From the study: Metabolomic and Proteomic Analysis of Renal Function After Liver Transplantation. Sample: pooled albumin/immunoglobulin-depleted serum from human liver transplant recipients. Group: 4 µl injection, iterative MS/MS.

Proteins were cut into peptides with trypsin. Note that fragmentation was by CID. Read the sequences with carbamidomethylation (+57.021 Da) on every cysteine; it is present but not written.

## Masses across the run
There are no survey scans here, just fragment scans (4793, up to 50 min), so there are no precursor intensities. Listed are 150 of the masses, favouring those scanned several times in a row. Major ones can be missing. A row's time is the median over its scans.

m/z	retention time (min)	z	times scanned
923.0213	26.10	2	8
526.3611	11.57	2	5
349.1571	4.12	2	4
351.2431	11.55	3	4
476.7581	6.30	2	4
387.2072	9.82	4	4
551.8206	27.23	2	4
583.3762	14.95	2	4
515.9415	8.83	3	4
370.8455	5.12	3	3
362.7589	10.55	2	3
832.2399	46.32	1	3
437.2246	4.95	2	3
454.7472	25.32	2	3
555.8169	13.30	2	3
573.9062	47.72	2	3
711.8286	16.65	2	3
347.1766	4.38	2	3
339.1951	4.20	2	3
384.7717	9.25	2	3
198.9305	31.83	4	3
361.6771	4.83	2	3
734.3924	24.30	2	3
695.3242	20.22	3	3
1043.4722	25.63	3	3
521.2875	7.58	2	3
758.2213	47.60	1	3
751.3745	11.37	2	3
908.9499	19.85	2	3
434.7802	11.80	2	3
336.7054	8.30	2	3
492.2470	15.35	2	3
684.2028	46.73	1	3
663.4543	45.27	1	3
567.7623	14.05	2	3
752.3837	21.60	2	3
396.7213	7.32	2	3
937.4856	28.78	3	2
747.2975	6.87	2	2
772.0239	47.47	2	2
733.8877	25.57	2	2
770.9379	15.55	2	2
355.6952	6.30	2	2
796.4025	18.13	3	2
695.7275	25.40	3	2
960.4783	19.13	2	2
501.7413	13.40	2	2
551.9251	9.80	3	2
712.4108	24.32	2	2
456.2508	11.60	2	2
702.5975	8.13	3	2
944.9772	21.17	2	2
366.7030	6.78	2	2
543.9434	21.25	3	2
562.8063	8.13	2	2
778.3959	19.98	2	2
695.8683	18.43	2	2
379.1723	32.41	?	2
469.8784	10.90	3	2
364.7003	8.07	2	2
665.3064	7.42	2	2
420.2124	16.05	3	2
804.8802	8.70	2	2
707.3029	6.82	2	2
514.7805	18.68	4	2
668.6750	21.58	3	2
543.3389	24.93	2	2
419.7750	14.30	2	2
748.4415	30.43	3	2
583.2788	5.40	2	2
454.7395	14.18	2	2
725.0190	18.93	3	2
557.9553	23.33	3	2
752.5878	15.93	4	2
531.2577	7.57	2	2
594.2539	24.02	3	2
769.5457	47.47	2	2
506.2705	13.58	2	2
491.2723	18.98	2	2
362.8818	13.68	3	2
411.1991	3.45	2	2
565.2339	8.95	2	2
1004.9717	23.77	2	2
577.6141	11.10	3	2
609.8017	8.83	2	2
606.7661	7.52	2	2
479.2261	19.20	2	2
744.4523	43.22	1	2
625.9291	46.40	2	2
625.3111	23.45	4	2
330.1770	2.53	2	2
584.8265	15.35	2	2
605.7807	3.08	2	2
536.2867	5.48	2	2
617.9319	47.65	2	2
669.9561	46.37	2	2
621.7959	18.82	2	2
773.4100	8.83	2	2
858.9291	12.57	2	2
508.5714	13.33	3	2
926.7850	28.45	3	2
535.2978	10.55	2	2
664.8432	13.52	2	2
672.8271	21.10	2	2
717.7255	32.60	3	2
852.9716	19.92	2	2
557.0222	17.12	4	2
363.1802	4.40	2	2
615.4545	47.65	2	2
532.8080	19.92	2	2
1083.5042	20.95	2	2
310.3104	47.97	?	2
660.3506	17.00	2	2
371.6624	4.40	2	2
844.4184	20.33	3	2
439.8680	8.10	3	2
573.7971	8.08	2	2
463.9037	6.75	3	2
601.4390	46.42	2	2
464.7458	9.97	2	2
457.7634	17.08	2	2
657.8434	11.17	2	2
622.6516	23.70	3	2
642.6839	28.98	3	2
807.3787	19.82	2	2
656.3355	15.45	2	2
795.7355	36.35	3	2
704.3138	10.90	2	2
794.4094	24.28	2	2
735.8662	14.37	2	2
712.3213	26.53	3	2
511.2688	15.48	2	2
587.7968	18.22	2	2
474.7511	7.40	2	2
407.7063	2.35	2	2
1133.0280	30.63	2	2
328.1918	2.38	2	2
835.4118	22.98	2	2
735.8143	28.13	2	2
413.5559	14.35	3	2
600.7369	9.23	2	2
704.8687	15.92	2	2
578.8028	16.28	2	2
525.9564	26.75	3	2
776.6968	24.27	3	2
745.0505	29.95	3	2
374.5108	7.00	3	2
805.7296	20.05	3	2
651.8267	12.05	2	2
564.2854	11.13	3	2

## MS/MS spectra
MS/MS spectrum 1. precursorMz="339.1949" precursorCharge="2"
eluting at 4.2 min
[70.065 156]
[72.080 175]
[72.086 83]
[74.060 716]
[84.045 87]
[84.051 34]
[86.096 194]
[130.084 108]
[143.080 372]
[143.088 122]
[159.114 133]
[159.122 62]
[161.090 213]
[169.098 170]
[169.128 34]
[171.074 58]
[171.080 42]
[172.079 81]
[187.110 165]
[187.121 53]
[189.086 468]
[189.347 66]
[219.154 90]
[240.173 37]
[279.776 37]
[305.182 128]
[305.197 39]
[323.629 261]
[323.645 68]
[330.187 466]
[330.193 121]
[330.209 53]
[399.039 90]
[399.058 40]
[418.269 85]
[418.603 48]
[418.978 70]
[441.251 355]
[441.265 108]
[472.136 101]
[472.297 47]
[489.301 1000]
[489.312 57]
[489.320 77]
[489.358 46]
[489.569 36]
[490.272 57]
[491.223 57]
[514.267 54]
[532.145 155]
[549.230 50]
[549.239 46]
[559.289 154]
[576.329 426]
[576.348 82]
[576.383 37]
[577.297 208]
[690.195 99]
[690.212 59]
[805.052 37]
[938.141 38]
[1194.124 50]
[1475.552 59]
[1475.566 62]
Ions assigned: 489.301 -> y5 | 74.060 -> a1 | 189.086 -> b2 | 330.187 -> parent-H2O 2+ | 576.329 -> y6 | 161.090 -> a2 | 86.096 -> Imm-L/I | 305.182 -> y3 | 130.084 -> y1-NH3 | 418.269 -> y4 | 171.074 -> b2-H2O
Candidate: TSALSAK 90%

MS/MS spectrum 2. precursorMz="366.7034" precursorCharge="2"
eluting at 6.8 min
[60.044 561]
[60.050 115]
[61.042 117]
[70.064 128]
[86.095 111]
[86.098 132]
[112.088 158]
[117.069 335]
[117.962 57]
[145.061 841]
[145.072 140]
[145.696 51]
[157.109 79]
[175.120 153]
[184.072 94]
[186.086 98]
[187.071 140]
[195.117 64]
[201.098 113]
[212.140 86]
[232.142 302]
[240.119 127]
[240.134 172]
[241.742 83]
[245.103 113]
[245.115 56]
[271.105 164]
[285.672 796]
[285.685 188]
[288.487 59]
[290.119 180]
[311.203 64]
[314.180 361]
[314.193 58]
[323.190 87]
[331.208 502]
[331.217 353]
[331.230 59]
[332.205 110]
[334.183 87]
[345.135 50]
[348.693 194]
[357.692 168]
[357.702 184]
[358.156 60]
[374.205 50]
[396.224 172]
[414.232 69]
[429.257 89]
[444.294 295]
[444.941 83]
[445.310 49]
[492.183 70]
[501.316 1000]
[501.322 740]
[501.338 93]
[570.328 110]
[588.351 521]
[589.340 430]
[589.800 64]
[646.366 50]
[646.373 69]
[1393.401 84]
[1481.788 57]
Ions assigned: 501.316 -> y5 | 145.061 -> b2 | 285.672 -> y6-H2O 2+ | 60.044 -> a1 | 588.351 -> y6 | 331.208 -> y3 | 314.180 -> y3-NH3 | 232.142 -> y2 | 444.294 -> y4 | 357.702 -> parent-H2O 2+ | 271.105 -> b4-H2O | 112.088 -> Imm-R-NH3 | 175.120 -> y1 | 86.098 -> Imm-L/I | 323.190 -> y7 2+ | 157.109 -> y1-H2O
Candidate: SGSGLVGR 99%

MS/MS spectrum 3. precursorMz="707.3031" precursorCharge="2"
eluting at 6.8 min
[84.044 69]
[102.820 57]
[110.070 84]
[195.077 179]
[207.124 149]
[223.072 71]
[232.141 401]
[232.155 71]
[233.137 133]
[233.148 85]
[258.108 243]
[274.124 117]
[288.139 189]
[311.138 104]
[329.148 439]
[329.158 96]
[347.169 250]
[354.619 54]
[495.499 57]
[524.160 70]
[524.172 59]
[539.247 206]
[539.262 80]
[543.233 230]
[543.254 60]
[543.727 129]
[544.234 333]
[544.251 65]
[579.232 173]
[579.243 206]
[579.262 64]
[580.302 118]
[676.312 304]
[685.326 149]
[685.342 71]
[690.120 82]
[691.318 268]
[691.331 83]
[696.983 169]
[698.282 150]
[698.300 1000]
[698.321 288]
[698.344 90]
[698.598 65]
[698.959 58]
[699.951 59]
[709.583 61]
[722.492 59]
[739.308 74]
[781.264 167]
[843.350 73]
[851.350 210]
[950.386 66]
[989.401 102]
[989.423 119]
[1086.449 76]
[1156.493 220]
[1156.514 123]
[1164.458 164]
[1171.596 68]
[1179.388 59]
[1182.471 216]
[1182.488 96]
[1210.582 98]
Ions assigned: 698.300 -> parent-H2O 2+ | 329.148 -> b3 | 232.141 -> y2 | 691.318 -> y6 | 347.169 -> y3 | 258.108 -> b2 | 543.233 -> y9 2+ | 1156.493 -> y10 | 1182.471 -> b10 | 851.350 -> y7 | 1164.458 -> b10-H2O | 274.124 -> int. CI | 311.138 -> b3-H2O | 329.158 -> y3-H2O | 110.070 -> Imm-H | 84.044 -> Imm-E-H2O
Candidate: EQAPHCICAN(deam)GR 99%

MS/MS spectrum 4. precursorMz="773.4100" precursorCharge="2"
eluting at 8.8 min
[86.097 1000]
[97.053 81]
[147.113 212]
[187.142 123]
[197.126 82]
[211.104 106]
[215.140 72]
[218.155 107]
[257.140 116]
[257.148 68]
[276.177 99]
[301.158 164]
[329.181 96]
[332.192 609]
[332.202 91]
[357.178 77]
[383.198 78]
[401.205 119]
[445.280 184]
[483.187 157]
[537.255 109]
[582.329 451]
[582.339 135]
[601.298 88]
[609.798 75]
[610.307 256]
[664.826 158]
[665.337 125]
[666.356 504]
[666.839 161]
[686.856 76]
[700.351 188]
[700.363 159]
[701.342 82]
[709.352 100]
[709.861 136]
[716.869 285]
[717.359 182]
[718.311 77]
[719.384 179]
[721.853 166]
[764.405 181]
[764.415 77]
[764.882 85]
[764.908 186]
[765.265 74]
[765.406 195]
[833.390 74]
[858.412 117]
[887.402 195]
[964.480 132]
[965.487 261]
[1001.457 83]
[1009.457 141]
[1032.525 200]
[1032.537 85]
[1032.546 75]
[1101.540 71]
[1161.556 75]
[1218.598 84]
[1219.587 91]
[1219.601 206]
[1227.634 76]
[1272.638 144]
Ions assigned: 86.097 -> Imm-L/I | 332.192 -> y4 | 666.356 -> y13 2+ | 716.869 -> y14 2+ | 147.113 -> y1 | 765.406 -> parent-NH3 2+ isotope | 764.908 -> parent-NH3 2+ | 445.280 -> y5 | 764.405 -> parent-H2O 2+ | 719.384 -> y7 | 700.363 -> b14 2+ | 582.339 -> y6 | 964.480 -> b9 | 187.142 -> a2 | 401.205 -> int. TIGE | 601.298 -> y12-NH3 2+ | 1032.537 -> y10 | 1218.598 -> y12 | 197.126 -> b2-H2O | 357.178 -> int. IGEG | 1161.556 -> y11 | 609.798 -> y12 2+ | 215.140 -> b2 | 1101.540 -> b10
Candidate: LTIGEGQQHHLGGAK 99%

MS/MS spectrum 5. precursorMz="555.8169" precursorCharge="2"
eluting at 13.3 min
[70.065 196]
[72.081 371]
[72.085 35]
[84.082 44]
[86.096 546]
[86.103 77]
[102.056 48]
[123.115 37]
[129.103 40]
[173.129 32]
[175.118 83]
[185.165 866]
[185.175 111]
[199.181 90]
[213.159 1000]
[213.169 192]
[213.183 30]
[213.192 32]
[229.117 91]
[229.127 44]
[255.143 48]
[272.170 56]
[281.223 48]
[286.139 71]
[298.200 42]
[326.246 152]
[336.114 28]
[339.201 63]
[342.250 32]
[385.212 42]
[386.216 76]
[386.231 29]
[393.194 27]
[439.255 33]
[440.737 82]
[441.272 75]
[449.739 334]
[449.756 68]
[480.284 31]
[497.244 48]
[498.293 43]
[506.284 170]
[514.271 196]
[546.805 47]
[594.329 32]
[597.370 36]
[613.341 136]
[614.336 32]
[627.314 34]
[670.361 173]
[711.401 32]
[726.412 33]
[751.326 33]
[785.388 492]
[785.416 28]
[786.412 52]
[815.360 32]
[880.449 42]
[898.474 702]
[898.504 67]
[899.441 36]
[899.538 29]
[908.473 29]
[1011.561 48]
Ions assigned: 213.159 -> b2 | 185.165 -> a2 | 898.474 -> y8 | 86.096 -> Imm-L/I | 785.388 -> y7 | 72.081 -> Imm-V | 449.739 -> y8 2+ | 514.271 -> y4 | 70.065 -> Imm-P | 670.361 -> y6 | 506.284 -> y9 2+ | 326.246 -> b3 | 613.341 -> y5 | 229.117 -> int. LD | 175.118 -> y1 | 440.737 -> y8-H2O 2+ | 386.216 -> y3 | 441.272 -> b4 | 286.139 -> int. LDG | 272.170 -> y2 | 255.143 -> y2-NH3 | 497.244 -> y4-NH3 | 1011.561 -> y9 | 546.805 -> parent-H2O 2+ | 498.293 -> b5 | 880.449 -> y8-H2O | 597.370 -> b6 | 480.284 -> b5-H2O | 393.194 -> y7 2+
Candidate: VLLDGVQNPR 99%

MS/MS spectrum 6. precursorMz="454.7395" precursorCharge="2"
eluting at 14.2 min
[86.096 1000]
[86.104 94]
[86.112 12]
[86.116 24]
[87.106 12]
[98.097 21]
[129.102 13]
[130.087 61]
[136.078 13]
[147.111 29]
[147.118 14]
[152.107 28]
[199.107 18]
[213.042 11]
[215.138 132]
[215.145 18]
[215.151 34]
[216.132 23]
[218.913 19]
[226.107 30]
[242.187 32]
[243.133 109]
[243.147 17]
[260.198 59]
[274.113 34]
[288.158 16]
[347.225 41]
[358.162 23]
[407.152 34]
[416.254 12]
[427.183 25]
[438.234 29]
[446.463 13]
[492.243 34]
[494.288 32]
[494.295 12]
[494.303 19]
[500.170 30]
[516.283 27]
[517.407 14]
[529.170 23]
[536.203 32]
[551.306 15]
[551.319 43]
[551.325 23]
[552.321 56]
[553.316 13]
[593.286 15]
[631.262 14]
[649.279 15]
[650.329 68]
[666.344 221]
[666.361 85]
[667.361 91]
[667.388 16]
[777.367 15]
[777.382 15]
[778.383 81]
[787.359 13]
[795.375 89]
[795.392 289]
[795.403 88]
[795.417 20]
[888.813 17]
Ions assigned: 86.096 -> Imm-L/I | 795.392 -> y7 | 666.344 -> y6 | 215.138 -> a2 | 243.133 -> b2 | 130.087 -> y1-NH3 | 260.198 -> y2 | 551.319 -> y5 | 347.225 -> y3 | 407.152 -> int. DGFS | 242.187 -> y2-H2O | 147.111 -> y1 | 358.162 -> b3 | 777.382 -> y7-H2O | 649.279 -> b6 | 631.262 -> b6-H2O | 129.102 -> y1-H2O | 494.295 -> y4
Candidate: IEDGFSLK 99%

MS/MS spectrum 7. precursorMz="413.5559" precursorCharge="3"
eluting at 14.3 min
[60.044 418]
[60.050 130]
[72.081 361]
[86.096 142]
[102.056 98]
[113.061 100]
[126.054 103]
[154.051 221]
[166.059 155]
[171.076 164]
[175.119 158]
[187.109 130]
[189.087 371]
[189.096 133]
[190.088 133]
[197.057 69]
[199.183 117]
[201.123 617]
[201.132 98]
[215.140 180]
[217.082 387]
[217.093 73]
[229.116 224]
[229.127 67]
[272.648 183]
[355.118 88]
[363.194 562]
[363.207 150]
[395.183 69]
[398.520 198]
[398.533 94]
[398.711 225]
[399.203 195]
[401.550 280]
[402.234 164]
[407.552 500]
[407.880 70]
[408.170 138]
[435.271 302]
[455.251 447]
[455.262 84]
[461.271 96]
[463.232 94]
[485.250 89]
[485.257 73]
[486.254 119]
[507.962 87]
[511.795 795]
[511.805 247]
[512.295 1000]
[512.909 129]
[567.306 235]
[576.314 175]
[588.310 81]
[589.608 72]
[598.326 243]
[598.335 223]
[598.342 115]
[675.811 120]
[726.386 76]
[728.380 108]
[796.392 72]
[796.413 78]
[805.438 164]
Ions assigned: 512.295 -> y9 2+ isotope | 511.795 -> y9 2+ | 201.123 -> y2-NH3 | 363.194 -> y6 2+ | 407.552 -> parent-H2O 3+ | 455.251 -> y8 2+ | 60.044 -> a1 | 217.082 -> b2 | 189.087 -> a2 | 435.271 -> int. ILAH | 567.306 -> y10-H2O 2+ | 398.711 -> y7 2+ | 576.314 -> y10 2+ | 402.234 -> y4 | 86.096 -> Imm-L/I | 102.056 -> Imm-E | 588.310 -> y5 | 796.413 -> y7 | 407.880 -> parent-NH3 3+ | 395.183 -> int. AHW
Candidate: SEILAHWSPAK 99%

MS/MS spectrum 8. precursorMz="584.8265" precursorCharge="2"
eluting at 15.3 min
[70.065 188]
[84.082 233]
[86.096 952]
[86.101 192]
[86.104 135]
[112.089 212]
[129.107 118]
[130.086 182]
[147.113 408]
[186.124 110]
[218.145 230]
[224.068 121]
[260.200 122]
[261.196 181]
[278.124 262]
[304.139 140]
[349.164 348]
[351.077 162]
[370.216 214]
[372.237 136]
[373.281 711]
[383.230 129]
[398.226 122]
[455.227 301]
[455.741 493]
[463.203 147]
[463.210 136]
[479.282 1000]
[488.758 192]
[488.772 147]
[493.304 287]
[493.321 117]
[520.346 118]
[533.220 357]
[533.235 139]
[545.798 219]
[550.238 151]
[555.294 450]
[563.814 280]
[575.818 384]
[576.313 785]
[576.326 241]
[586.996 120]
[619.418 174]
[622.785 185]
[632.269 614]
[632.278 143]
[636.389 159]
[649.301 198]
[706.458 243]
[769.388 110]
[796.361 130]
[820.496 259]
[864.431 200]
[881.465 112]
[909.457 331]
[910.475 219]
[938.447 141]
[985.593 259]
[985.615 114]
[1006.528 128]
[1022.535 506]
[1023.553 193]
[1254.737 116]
Ions assigned: 479.282 -> y8 2+ | 86.096 -> Imm-L/I | 576.313 -> parent-NH3 2+ | 373.281 -> y3 | 1022.535 -> b9 | 147.113 -> y1 | 575.818 -> parent-H2O 2+ | 533.220 -> b5-NH3 | 349.164 -> b3 | 909.457 -> b8 | 455.227 -> b8 2+ | 820.496 -> y7 | 706.458 -> y6 | 84.082 -> Imm-K-NH3 | 649.301 -> b6 | 130.086 -> y1-NH3 | 619.418 -> y5 | 550.238 -> b5 | 463.203 -> b4 | 632.278 -> b6-NH3 | 796.361 -> b7 | 260.200 -> y2 | 520.346 -> y4 | 881.465 -> a8
Candidate: (+26)-QGHNSVFLIK 85%

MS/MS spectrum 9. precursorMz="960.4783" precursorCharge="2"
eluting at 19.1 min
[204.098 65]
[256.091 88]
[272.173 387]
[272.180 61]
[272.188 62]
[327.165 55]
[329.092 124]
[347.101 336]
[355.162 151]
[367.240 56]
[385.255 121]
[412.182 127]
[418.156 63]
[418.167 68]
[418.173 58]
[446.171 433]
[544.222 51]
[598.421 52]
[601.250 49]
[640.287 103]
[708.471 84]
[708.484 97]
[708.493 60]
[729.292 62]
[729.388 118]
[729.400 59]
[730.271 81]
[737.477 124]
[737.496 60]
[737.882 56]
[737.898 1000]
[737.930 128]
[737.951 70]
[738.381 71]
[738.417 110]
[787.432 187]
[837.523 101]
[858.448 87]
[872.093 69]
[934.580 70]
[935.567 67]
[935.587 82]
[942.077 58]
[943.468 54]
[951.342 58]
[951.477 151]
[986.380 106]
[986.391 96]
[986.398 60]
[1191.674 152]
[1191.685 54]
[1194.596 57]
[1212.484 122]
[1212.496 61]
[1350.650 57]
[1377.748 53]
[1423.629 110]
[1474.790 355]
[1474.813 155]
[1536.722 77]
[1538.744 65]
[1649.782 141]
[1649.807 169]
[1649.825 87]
Ions assigned: 737.898 -> y13 2+ | 446.171 -> b4 | 272.173 -> y2 | 1474.790 -> y13 | 347.101 -> b3 | 787.432 -> y14 2+ | 1191.674 -> y10 | 355.162 -> int. QEP | 951.477 -> parent-H2O 2+ | 412.182 -> int. PGEQ | 329.092 -> b3-H2O | 1212.484 -> b11 | 385.255 -> y3 | 729.388 -> y13-NH3 2+ | 837.523 -> y7 | 986.391 -> b9 | 858.448 -> y15-H2O 2+ | 708.471 -> y6 | 935.587 -> y8 isotope | 934.580 -> y8 | 729.292 -> b7 | 418.173 -> a4 | 1377.748 -> y12
Candidate: GECVPGEQEPEPILIPR 99%

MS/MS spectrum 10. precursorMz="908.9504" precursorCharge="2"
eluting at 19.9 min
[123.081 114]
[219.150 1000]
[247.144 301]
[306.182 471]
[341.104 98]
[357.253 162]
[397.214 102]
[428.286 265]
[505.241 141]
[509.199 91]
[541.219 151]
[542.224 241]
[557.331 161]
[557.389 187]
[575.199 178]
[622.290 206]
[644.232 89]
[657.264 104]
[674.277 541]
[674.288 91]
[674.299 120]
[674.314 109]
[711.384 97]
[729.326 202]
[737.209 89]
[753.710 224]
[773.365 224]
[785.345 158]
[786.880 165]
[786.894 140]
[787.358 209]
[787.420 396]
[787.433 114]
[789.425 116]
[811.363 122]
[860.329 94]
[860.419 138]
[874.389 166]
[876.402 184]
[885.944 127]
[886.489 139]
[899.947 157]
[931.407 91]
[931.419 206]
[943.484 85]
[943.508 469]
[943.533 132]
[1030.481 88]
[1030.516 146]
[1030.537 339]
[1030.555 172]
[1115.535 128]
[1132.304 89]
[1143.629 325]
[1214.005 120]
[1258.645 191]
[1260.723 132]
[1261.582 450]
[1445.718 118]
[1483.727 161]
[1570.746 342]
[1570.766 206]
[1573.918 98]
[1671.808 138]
Ions assigned: 219.150 -> a2 | 674.277 -> b7 | 306.182 -> a3 | 943.508 -> y9 | 787.420 -> y7 | 1030.537 -> y10 | 1143.629 -> y11 | 247.144 -> b2 | 428.286 -> y4 | 542.224 -> b6-NH3 | 787.358 -> b8 | 931.419 -> b10 | 1570.766 -> y16 | 1258.645 -> y12 | 874.389 -> b9 | 357.253 -> y3 | 557.331 -> y5 | 1483.727 -> y15 | 899.947 -> parent-H2O 2+ | 886.489 -> y8 | 657.264 -> b7-NH3 | 1030.481 -> b11
Candidate: VFSN(-nh3)GADLSGVTEEAPLK 55%

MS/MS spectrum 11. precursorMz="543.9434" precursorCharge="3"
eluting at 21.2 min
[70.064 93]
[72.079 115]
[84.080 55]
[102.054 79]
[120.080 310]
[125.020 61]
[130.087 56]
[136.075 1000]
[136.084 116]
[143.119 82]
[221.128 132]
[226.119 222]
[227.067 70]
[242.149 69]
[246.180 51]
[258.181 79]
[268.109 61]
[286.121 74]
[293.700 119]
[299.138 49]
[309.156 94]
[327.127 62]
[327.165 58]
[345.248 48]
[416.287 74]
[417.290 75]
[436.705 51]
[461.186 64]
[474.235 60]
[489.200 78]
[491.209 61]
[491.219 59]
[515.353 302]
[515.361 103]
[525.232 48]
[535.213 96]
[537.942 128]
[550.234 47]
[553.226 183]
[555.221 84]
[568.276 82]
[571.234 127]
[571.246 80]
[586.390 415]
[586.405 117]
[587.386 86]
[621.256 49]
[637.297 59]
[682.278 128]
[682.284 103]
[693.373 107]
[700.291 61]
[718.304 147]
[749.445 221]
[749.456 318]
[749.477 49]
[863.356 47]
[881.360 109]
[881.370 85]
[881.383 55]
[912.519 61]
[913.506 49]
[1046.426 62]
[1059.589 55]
Ions assigned: 136.075 -> Imm-Y | 586.390 -> y6 | 749.456 -> y7 | 120.080 -> Imm-F | 515.353 -> y5 | 226.119 -> int. PQ | 553.226 -> b5-H2O | 718.304 -> b6 | 537.942 -> parent-H2O 3+ | 571.234 -> b5 | 293.700 -> y6 2+ | 72.079 -> Imm-V | 693.373 -> y12 2+ | 309.156 -> int. PQT-H2O | 70.064 -> Imm-P | 881.370 -> b7 | 102.054 -> a1 | 258.181 -> y5 2+ | 416.287 -> y4 | 227.067 -> b2-H2O | 242.149 -> int. AVA | 912.519 -> y8 | 700.291 -> b6-H2O | 474.235 -> int. PQTF | 637.297 -> int. PQTFY | 327.165 -> int. PQT | 130.087 -> y1-NH3 | 1059.589 -> y9 | 84.080 -> Imm-K-NH3 | 246.180 -> y2 | 345.248 -> y3 | 863.356 -> b7-H2O
Candidate: EDPQTFYYAVAVVK 99%

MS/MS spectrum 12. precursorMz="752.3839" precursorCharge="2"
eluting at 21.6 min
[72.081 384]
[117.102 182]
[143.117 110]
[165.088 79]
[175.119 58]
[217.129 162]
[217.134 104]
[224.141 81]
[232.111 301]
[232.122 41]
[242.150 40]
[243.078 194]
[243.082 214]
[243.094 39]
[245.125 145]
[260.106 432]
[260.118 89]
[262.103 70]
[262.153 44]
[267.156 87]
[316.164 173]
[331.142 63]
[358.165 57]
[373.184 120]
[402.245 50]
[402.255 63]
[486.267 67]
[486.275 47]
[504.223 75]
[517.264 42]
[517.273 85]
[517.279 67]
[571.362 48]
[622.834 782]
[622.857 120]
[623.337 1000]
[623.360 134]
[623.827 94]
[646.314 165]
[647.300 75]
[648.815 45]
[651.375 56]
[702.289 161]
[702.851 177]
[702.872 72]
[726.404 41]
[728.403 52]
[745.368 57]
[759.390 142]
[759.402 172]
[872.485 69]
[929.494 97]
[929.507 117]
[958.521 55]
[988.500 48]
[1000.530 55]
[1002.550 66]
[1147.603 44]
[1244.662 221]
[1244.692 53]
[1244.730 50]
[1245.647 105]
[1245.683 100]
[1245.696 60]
Ions assigned: 623.337 -> y12 2+ isotope | 622.834 -> y12 2+ | 260.106 -> b2 | 72.081 -> Imm-V | 232.111 -> a2 | 1244.662 -> y12 | 702.851 -> y13 2+ | 316.164 -> int. PFA | 759.402 -> y7 | 646.314 -> y6 | 373.184 -> int. PFAG | 929.507 -> y9 | 517.273 -> y5 | 504.223 -> b4 | 872.485 -> y8 | 486.267 -> int. PFAGI | 175.119 -> y1 | 745.368 -> b7 | 1000.530 -> y10 | 402.245 -> y4 | 1147.603 -> y11 | 242.150 -> int. AGI
Candidate: VCPFAGILEN(deam)GAVR 98%

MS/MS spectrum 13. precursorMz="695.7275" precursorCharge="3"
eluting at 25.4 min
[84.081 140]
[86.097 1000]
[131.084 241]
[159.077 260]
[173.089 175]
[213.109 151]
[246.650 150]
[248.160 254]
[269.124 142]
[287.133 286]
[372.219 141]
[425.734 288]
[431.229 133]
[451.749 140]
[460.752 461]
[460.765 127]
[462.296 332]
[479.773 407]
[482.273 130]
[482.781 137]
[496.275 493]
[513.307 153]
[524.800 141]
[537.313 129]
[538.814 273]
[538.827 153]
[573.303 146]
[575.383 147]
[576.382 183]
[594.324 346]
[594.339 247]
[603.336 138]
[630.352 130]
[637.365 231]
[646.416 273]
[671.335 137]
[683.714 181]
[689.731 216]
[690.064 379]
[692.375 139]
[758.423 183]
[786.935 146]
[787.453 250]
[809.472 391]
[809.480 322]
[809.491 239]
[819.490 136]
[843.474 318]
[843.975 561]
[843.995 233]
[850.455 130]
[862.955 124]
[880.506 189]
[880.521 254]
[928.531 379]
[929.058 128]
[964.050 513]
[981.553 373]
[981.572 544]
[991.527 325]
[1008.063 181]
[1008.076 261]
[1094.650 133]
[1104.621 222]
Ions assigned: 86.097 -> Imm-L/I | 843.975 -> y17 2+ isotope | 964.050 -> y20 2+ | 496.275 -> b12 2+ | 460.752 -> b11 2+ | 690.064 -> parent-NH3 3+ | 928.531 -> y19 2+ | 981.553 -> y9 | 594.324 -> b14-H2O 2+ | 462.296 -> y4 | 991.527 -> b12 | 809.480 -> y7 | 843.474 -> y17 2+ | 287.133 -> b4 | 646.416 -> y6 | 159.077 -> b2 | 880.521 -> y8 | 248.160 -> y2 | 131.084 -> a2 | 1104.621 -> b13 | 689.731 -> parent-H2O 3+ | 758.423 -> y15 2+ | 538.827 -> y10-H2O 2+ | 513.307 -> b6 | 575.383 -> y5 | 786.935 -> y16 2+ | 269.124 -> b4-H2O | 451.749 -> b11-H2O 2+ | 84.081 -> Imm-K-NH3 | 603.336 -> b14 2+ | 1094.650 -> y10 | 482.273 -> y9-H2O 2+ | 862.955 -> b19 2+
Candidate: ASAGLLGAHAAAITAYALTLTK 99%

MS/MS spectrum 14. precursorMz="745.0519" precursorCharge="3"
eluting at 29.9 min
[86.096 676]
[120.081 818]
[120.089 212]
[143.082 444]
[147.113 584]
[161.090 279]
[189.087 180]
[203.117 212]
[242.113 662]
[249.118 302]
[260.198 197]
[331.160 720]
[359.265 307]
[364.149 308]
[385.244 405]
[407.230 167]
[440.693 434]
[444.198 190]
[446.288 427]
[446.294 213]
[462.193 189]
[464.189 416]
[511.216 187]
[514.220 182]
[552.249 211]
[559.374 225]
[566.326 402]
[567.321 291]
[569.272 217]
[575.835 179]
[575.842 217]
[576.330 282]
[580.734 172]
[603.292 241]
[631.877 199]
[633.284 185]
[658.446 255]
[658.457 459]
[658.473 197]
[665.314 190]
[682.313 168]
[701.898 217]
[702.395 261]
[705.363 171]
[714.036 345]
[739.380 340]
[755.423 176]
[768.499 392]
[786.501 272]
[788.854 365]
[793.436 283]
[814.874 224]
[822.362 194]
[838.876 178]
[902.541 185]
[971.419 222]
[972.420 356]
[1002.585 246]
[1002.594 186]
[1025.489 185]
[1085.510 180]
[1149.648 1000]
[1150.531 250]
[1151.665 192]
Ions assigned: 1149.648 -> y10 | 120.081 -> Imm-F | 331.160 -> b4 | 86.096 -> Imm-L/I | 242.113 -> b3-H2O | 147.113 -> y1 | 143.082 -> int. AA | 385.244 -> y7-NH3 2+ | 566.326 -> y10-H2O 2+ | 768.499 -> y7-H2O | 739.380 -> parent-NH3 3+ | 364.149 -> int. FTD | 359.265 -> y3 | 161.090 -> a2 | 786.501 -> y7 | 702.395 -> y13-NH3 2+ | 658.446 -> y6 | 1002.585 -> y9 | 559.374 -> y5 | 971.419 -> b10 | 701.898 -> y13-H2O 2+ | 446.294 -> y4 | 631.877 -> y11 2+ | 260.198 -> y2 | 444.198 -> b5-H2O | 462.193 -> b5 | 189.087 -> b2
Candidate: STAAMSTYTGIFTDQVLSVLK 99%

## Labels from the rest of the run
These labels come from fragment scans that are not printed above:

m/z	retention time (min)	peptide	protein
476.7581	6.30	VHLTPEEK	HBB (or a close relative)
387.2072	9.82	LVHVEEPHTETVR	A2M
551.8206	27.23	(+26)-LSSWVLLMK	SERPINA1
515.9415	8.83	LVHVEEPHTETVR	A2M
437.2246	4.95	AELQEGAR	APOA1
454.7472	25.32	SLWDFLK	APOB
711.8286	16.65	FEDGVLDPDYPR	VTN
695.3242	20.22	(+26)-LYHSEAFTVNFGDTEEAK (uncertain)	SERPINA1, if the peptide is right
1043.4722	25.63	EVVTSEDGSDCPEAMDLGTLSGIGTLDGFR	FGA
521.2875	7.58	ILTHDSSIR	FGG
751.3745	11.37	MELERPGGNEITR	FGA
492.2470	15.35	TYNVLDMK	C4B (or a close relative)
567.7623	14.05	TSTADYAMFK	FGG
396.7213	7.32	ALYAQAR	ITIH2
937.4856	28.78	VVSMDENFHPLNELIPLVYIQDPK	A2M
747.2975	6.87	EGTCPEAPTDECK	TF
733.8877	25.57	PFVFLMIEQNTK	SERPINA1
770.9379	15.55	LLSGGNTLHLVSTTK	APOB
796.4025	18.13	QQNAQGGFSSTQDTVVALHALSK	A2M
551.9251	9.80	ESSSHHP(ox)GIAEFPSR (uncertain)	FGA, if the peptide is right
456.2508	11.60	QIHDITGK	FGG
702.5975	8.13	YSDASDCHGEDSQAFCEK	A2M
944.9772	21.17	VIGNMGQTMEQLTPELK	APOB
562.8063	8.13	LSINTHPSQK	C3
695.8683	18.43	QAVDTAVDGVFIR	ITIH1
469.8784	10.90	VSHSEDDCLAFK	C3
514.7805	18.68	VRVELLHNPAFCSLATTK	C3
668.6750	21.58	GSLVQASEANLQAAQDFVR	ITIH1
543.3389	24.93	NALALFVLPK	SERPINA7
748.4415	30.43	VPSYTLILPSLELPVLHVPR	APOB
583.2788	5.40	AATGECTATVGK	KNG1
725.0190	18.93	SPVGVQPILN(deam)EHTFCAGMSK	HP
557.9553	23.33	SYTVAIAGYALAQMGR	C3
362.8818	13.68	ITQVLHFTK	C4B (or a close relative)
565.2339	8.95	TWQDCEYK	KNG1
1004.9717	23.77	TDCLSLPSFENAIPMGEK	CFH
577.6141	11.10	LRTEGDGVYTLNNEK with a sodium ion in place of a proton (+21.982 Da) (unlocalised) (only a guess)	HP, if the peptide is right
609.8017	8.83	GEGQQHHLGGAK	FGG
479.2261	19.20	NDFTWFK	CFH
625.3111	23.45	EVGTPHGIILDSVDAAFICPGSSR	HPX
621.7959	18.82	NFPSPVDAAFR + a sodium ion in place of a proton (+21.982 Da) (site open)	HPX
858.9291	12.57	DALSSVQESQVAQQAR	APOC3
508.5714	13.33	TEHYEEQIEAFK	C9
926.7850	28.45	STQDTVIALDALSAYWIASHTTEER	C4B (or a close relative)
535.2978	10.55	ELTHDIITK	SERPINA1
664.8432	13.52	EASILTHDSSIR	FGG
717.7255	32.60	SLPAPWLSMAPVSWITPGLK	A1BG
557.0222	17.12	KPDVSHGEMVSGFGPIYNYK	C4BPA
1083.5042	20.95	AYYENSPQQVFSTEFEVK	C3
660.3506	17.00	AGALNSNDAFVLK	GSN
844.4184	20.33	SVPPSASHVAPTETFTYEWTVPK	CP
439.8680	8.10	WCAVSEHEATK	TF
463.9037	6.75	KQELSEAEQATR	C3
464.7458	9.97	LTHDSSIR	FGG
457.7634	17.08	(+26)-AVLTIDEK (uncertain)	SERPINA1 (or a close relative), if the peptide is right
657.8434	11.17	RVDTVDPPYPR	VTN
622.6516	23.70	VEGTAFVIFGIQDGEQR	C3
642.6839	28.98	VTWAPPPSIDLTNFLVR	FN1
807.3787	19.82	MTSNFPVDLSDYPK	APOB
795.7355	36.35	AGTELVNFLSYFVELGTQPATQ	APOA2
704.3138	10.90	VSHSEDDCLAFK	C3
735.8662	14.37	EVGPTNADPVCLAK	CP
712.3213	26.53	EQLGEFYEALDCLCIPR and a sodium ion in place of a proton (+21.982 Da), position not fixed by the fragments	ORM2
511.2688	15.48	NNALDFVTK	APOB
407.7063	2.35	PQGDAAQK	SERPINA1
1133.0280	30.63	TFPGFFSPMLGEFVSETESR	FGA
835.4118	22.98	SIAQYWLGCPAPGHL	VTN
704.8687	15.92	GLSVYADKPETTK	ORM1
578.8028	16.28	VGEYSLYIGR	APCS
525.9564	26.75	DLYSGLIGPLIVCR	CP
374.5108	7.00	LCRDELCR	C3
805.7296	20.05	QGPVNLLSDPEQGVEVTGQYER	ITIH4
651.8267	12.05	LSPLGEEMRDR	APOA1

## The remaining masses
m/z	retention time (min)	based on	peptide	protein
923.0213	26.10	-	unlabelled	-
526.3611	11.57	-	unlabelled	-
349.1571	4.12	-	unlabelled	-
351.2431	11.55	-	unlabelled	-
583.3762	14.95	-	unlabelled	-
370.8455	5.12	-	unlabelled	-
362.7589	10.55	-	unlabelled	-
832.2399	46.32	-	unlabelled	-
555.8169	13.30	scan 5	VLLDGVQNPR	C3
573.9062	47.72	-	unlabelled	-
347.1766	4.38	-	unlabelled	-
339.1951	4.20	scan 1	TSALSAK	GC (or a close relative)
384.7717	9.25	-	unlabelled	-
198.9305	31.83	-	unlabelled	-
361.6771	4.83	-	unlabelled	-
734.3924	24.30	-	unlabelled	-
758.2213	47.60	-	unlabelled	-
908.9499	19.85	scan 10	VFSN(-nh3)GADLSGVTEEAPLK (uncertain)	SERPINA1, if the peptide is right
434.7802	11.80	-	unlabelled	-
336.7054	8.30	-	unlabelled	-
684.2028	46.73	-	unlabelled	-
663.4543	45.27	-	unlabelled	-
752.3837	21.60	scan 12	VCPFAGILEN(deam)GAVR	APOH
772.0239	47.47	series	likely an ethoxylated polymer, one of a series with steps of C2H4O	-
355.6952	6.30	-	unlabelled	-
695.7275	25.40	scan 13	ASAGLLGAHAAAITAYALTLTK	C4B (or a close relative)
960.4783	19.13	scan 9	GECVPGEQEPEPILIPR	AMBP
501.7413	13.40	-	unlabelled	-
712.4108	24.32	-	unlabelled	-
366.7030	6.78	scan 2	SGSGLVGR	CLU
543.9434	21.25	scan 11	EDPQTFYYAVAVVK	TF
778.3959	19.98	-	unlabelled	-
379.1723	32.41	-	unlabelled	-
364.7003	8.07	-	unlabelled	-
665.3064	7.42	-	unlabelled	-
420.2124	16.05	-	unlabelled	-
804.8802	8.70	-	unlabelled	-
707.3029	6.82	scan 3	EQAPHCICAN(deam)GR	A2M
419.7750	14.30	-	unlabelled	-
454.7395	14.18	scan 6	IEDGFSLK	SERPINC1
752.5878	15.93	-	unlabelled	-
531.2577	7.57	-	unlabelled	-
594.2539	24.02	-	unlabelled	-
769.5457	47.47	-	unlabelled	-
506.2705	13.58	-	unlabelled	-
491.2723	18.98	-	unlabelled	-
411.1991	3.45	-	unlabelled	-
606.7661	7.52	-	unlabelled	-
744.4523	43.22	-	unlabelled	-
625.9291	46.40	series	likely an ethoxylated polymer, one of a series with steps of C2H4O	-
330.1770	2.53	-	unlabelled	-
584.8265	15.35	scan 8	(+26)-QGHNSVFLIK	HPX
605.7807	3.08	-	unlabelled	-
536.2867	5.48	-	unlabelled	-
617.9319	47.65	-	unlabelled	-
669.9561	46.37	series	likely an ethoxylated polymer, one of a series with steps of C2H4O	-
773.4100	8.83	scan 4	LTIGEGQQHHLGGAK	FGG
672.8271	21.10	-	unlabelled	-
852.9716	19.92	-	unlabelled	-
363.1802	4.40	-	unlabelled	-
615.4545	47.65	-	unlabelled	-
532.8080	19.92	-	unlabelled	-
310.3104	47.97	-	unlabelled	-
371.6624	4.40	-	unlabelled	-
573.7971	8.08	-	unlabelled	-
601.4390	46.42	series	likely an ethoxylated polymer, one of a series with steps of C2H4O	-
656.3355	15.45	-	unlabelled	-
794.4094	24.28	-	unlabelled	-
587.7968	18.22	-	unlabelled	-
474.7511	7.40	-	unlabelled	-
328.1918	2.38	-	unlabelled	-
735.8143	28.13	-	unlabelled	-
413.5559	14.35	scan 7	SEILAHWSPAK	APOB
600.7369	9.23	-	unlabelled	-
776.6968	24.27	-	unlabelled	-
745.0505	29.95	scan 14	STAAMSTYTGIFTDQVLSVLK	APOC2
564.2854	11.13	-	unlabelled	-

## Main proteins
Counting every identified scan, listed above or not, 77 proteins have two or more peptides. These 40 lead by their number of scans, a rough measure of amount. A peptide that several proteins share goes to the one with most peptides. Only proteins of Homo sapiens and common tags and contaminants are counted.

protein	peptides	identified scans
Apolipoprotein B-100 (APOB, P04114)	151	180
Complement C3 (C3, P01024)	96	156
Alpha-2-macroglobulin (A2M, P01023)	78	148
Serotransferrin (TF, P02787)	53	111
Alpha-1-antitrypsin (SERPINA1, P01009)	42	94
Complement C4-B (C4B, P0C0L5)	62	89
Haptoglobin (HP, P00738)	39	89
Fibrinogen gamma chain (FGG, P02679)	37	83
Fibrinogen alpha chain (FGA, P02671)	38	72
Fibrinogen beta chain (FGB, P02675)	31	64
Apolipoprotein A-I (APOA1, P02647)	32	59
Complement factor H (CFH, P08603)	37	50
Ceruloplasmin (CP, P00450)	27	41
Vitamin D-binding protein (GC, P02774)	27	37
Albumin (ALB, P02768)	26	35
Antithrombin-III (SERPINC1, P01008)	21	31
Alpha-1-antichymotrypsin (SERPINA3, P01011)	18	29
Hemopexin (HPX, P02790)	16	29
Inter-alpha-trypsin inhibitor heavy chain H4 (ITIH4, Q14624)	20	27
Kininogen-1 (KNG1, P01042)	17	25
Complement factor B (CFB, P00751)	19	24
Alpha-1-acid glycoprotein 1 (ORM1, P02763)	10	24
Inter-alpha-trypsin inhibitor heavy chain H2 (ITIH2, P19823)	18	21
Apolipoprotein A-IV (APOA4, P06727)	16	21
Alpha-1B-glycoprotein (A1BG, P04217)	12	21
Plasma protease C1 inhibitor (SERPING1, P05155)	16	20
Plasminogen (PLG, P00747)	16	20
C4b-binding protein alpha chain (C4BPA, P04003)	15	19
Fibronectin (FN1, P02751)	16	18
Inter-alpha-trypsin inhibitor heavy chain H1 (ITIH1, P19827)	12	17
Beta-2-glycoprotein 1 (APOH, P02749)	12	17
Apolipoprotein E (APOE, P02649)	13	16
Hemoglobin subunit beta (HBB, P68871)	10	16
Zinc-alpha-2-glycoprotein (AZGP1, P25311)	11	15
Complement C5 (C5, P01031)	13	14
Alpha-2-HS-glycoprotein (AHSG, P02765)	9	14
Heparin cofactor 2 (SERPIND1, P05546)	9	13
Vitronectin (VTN, P04004)	8	13
Protein AMBP (AMBP, P02760)	11	12
Afamin (AFM, P43652)	10	11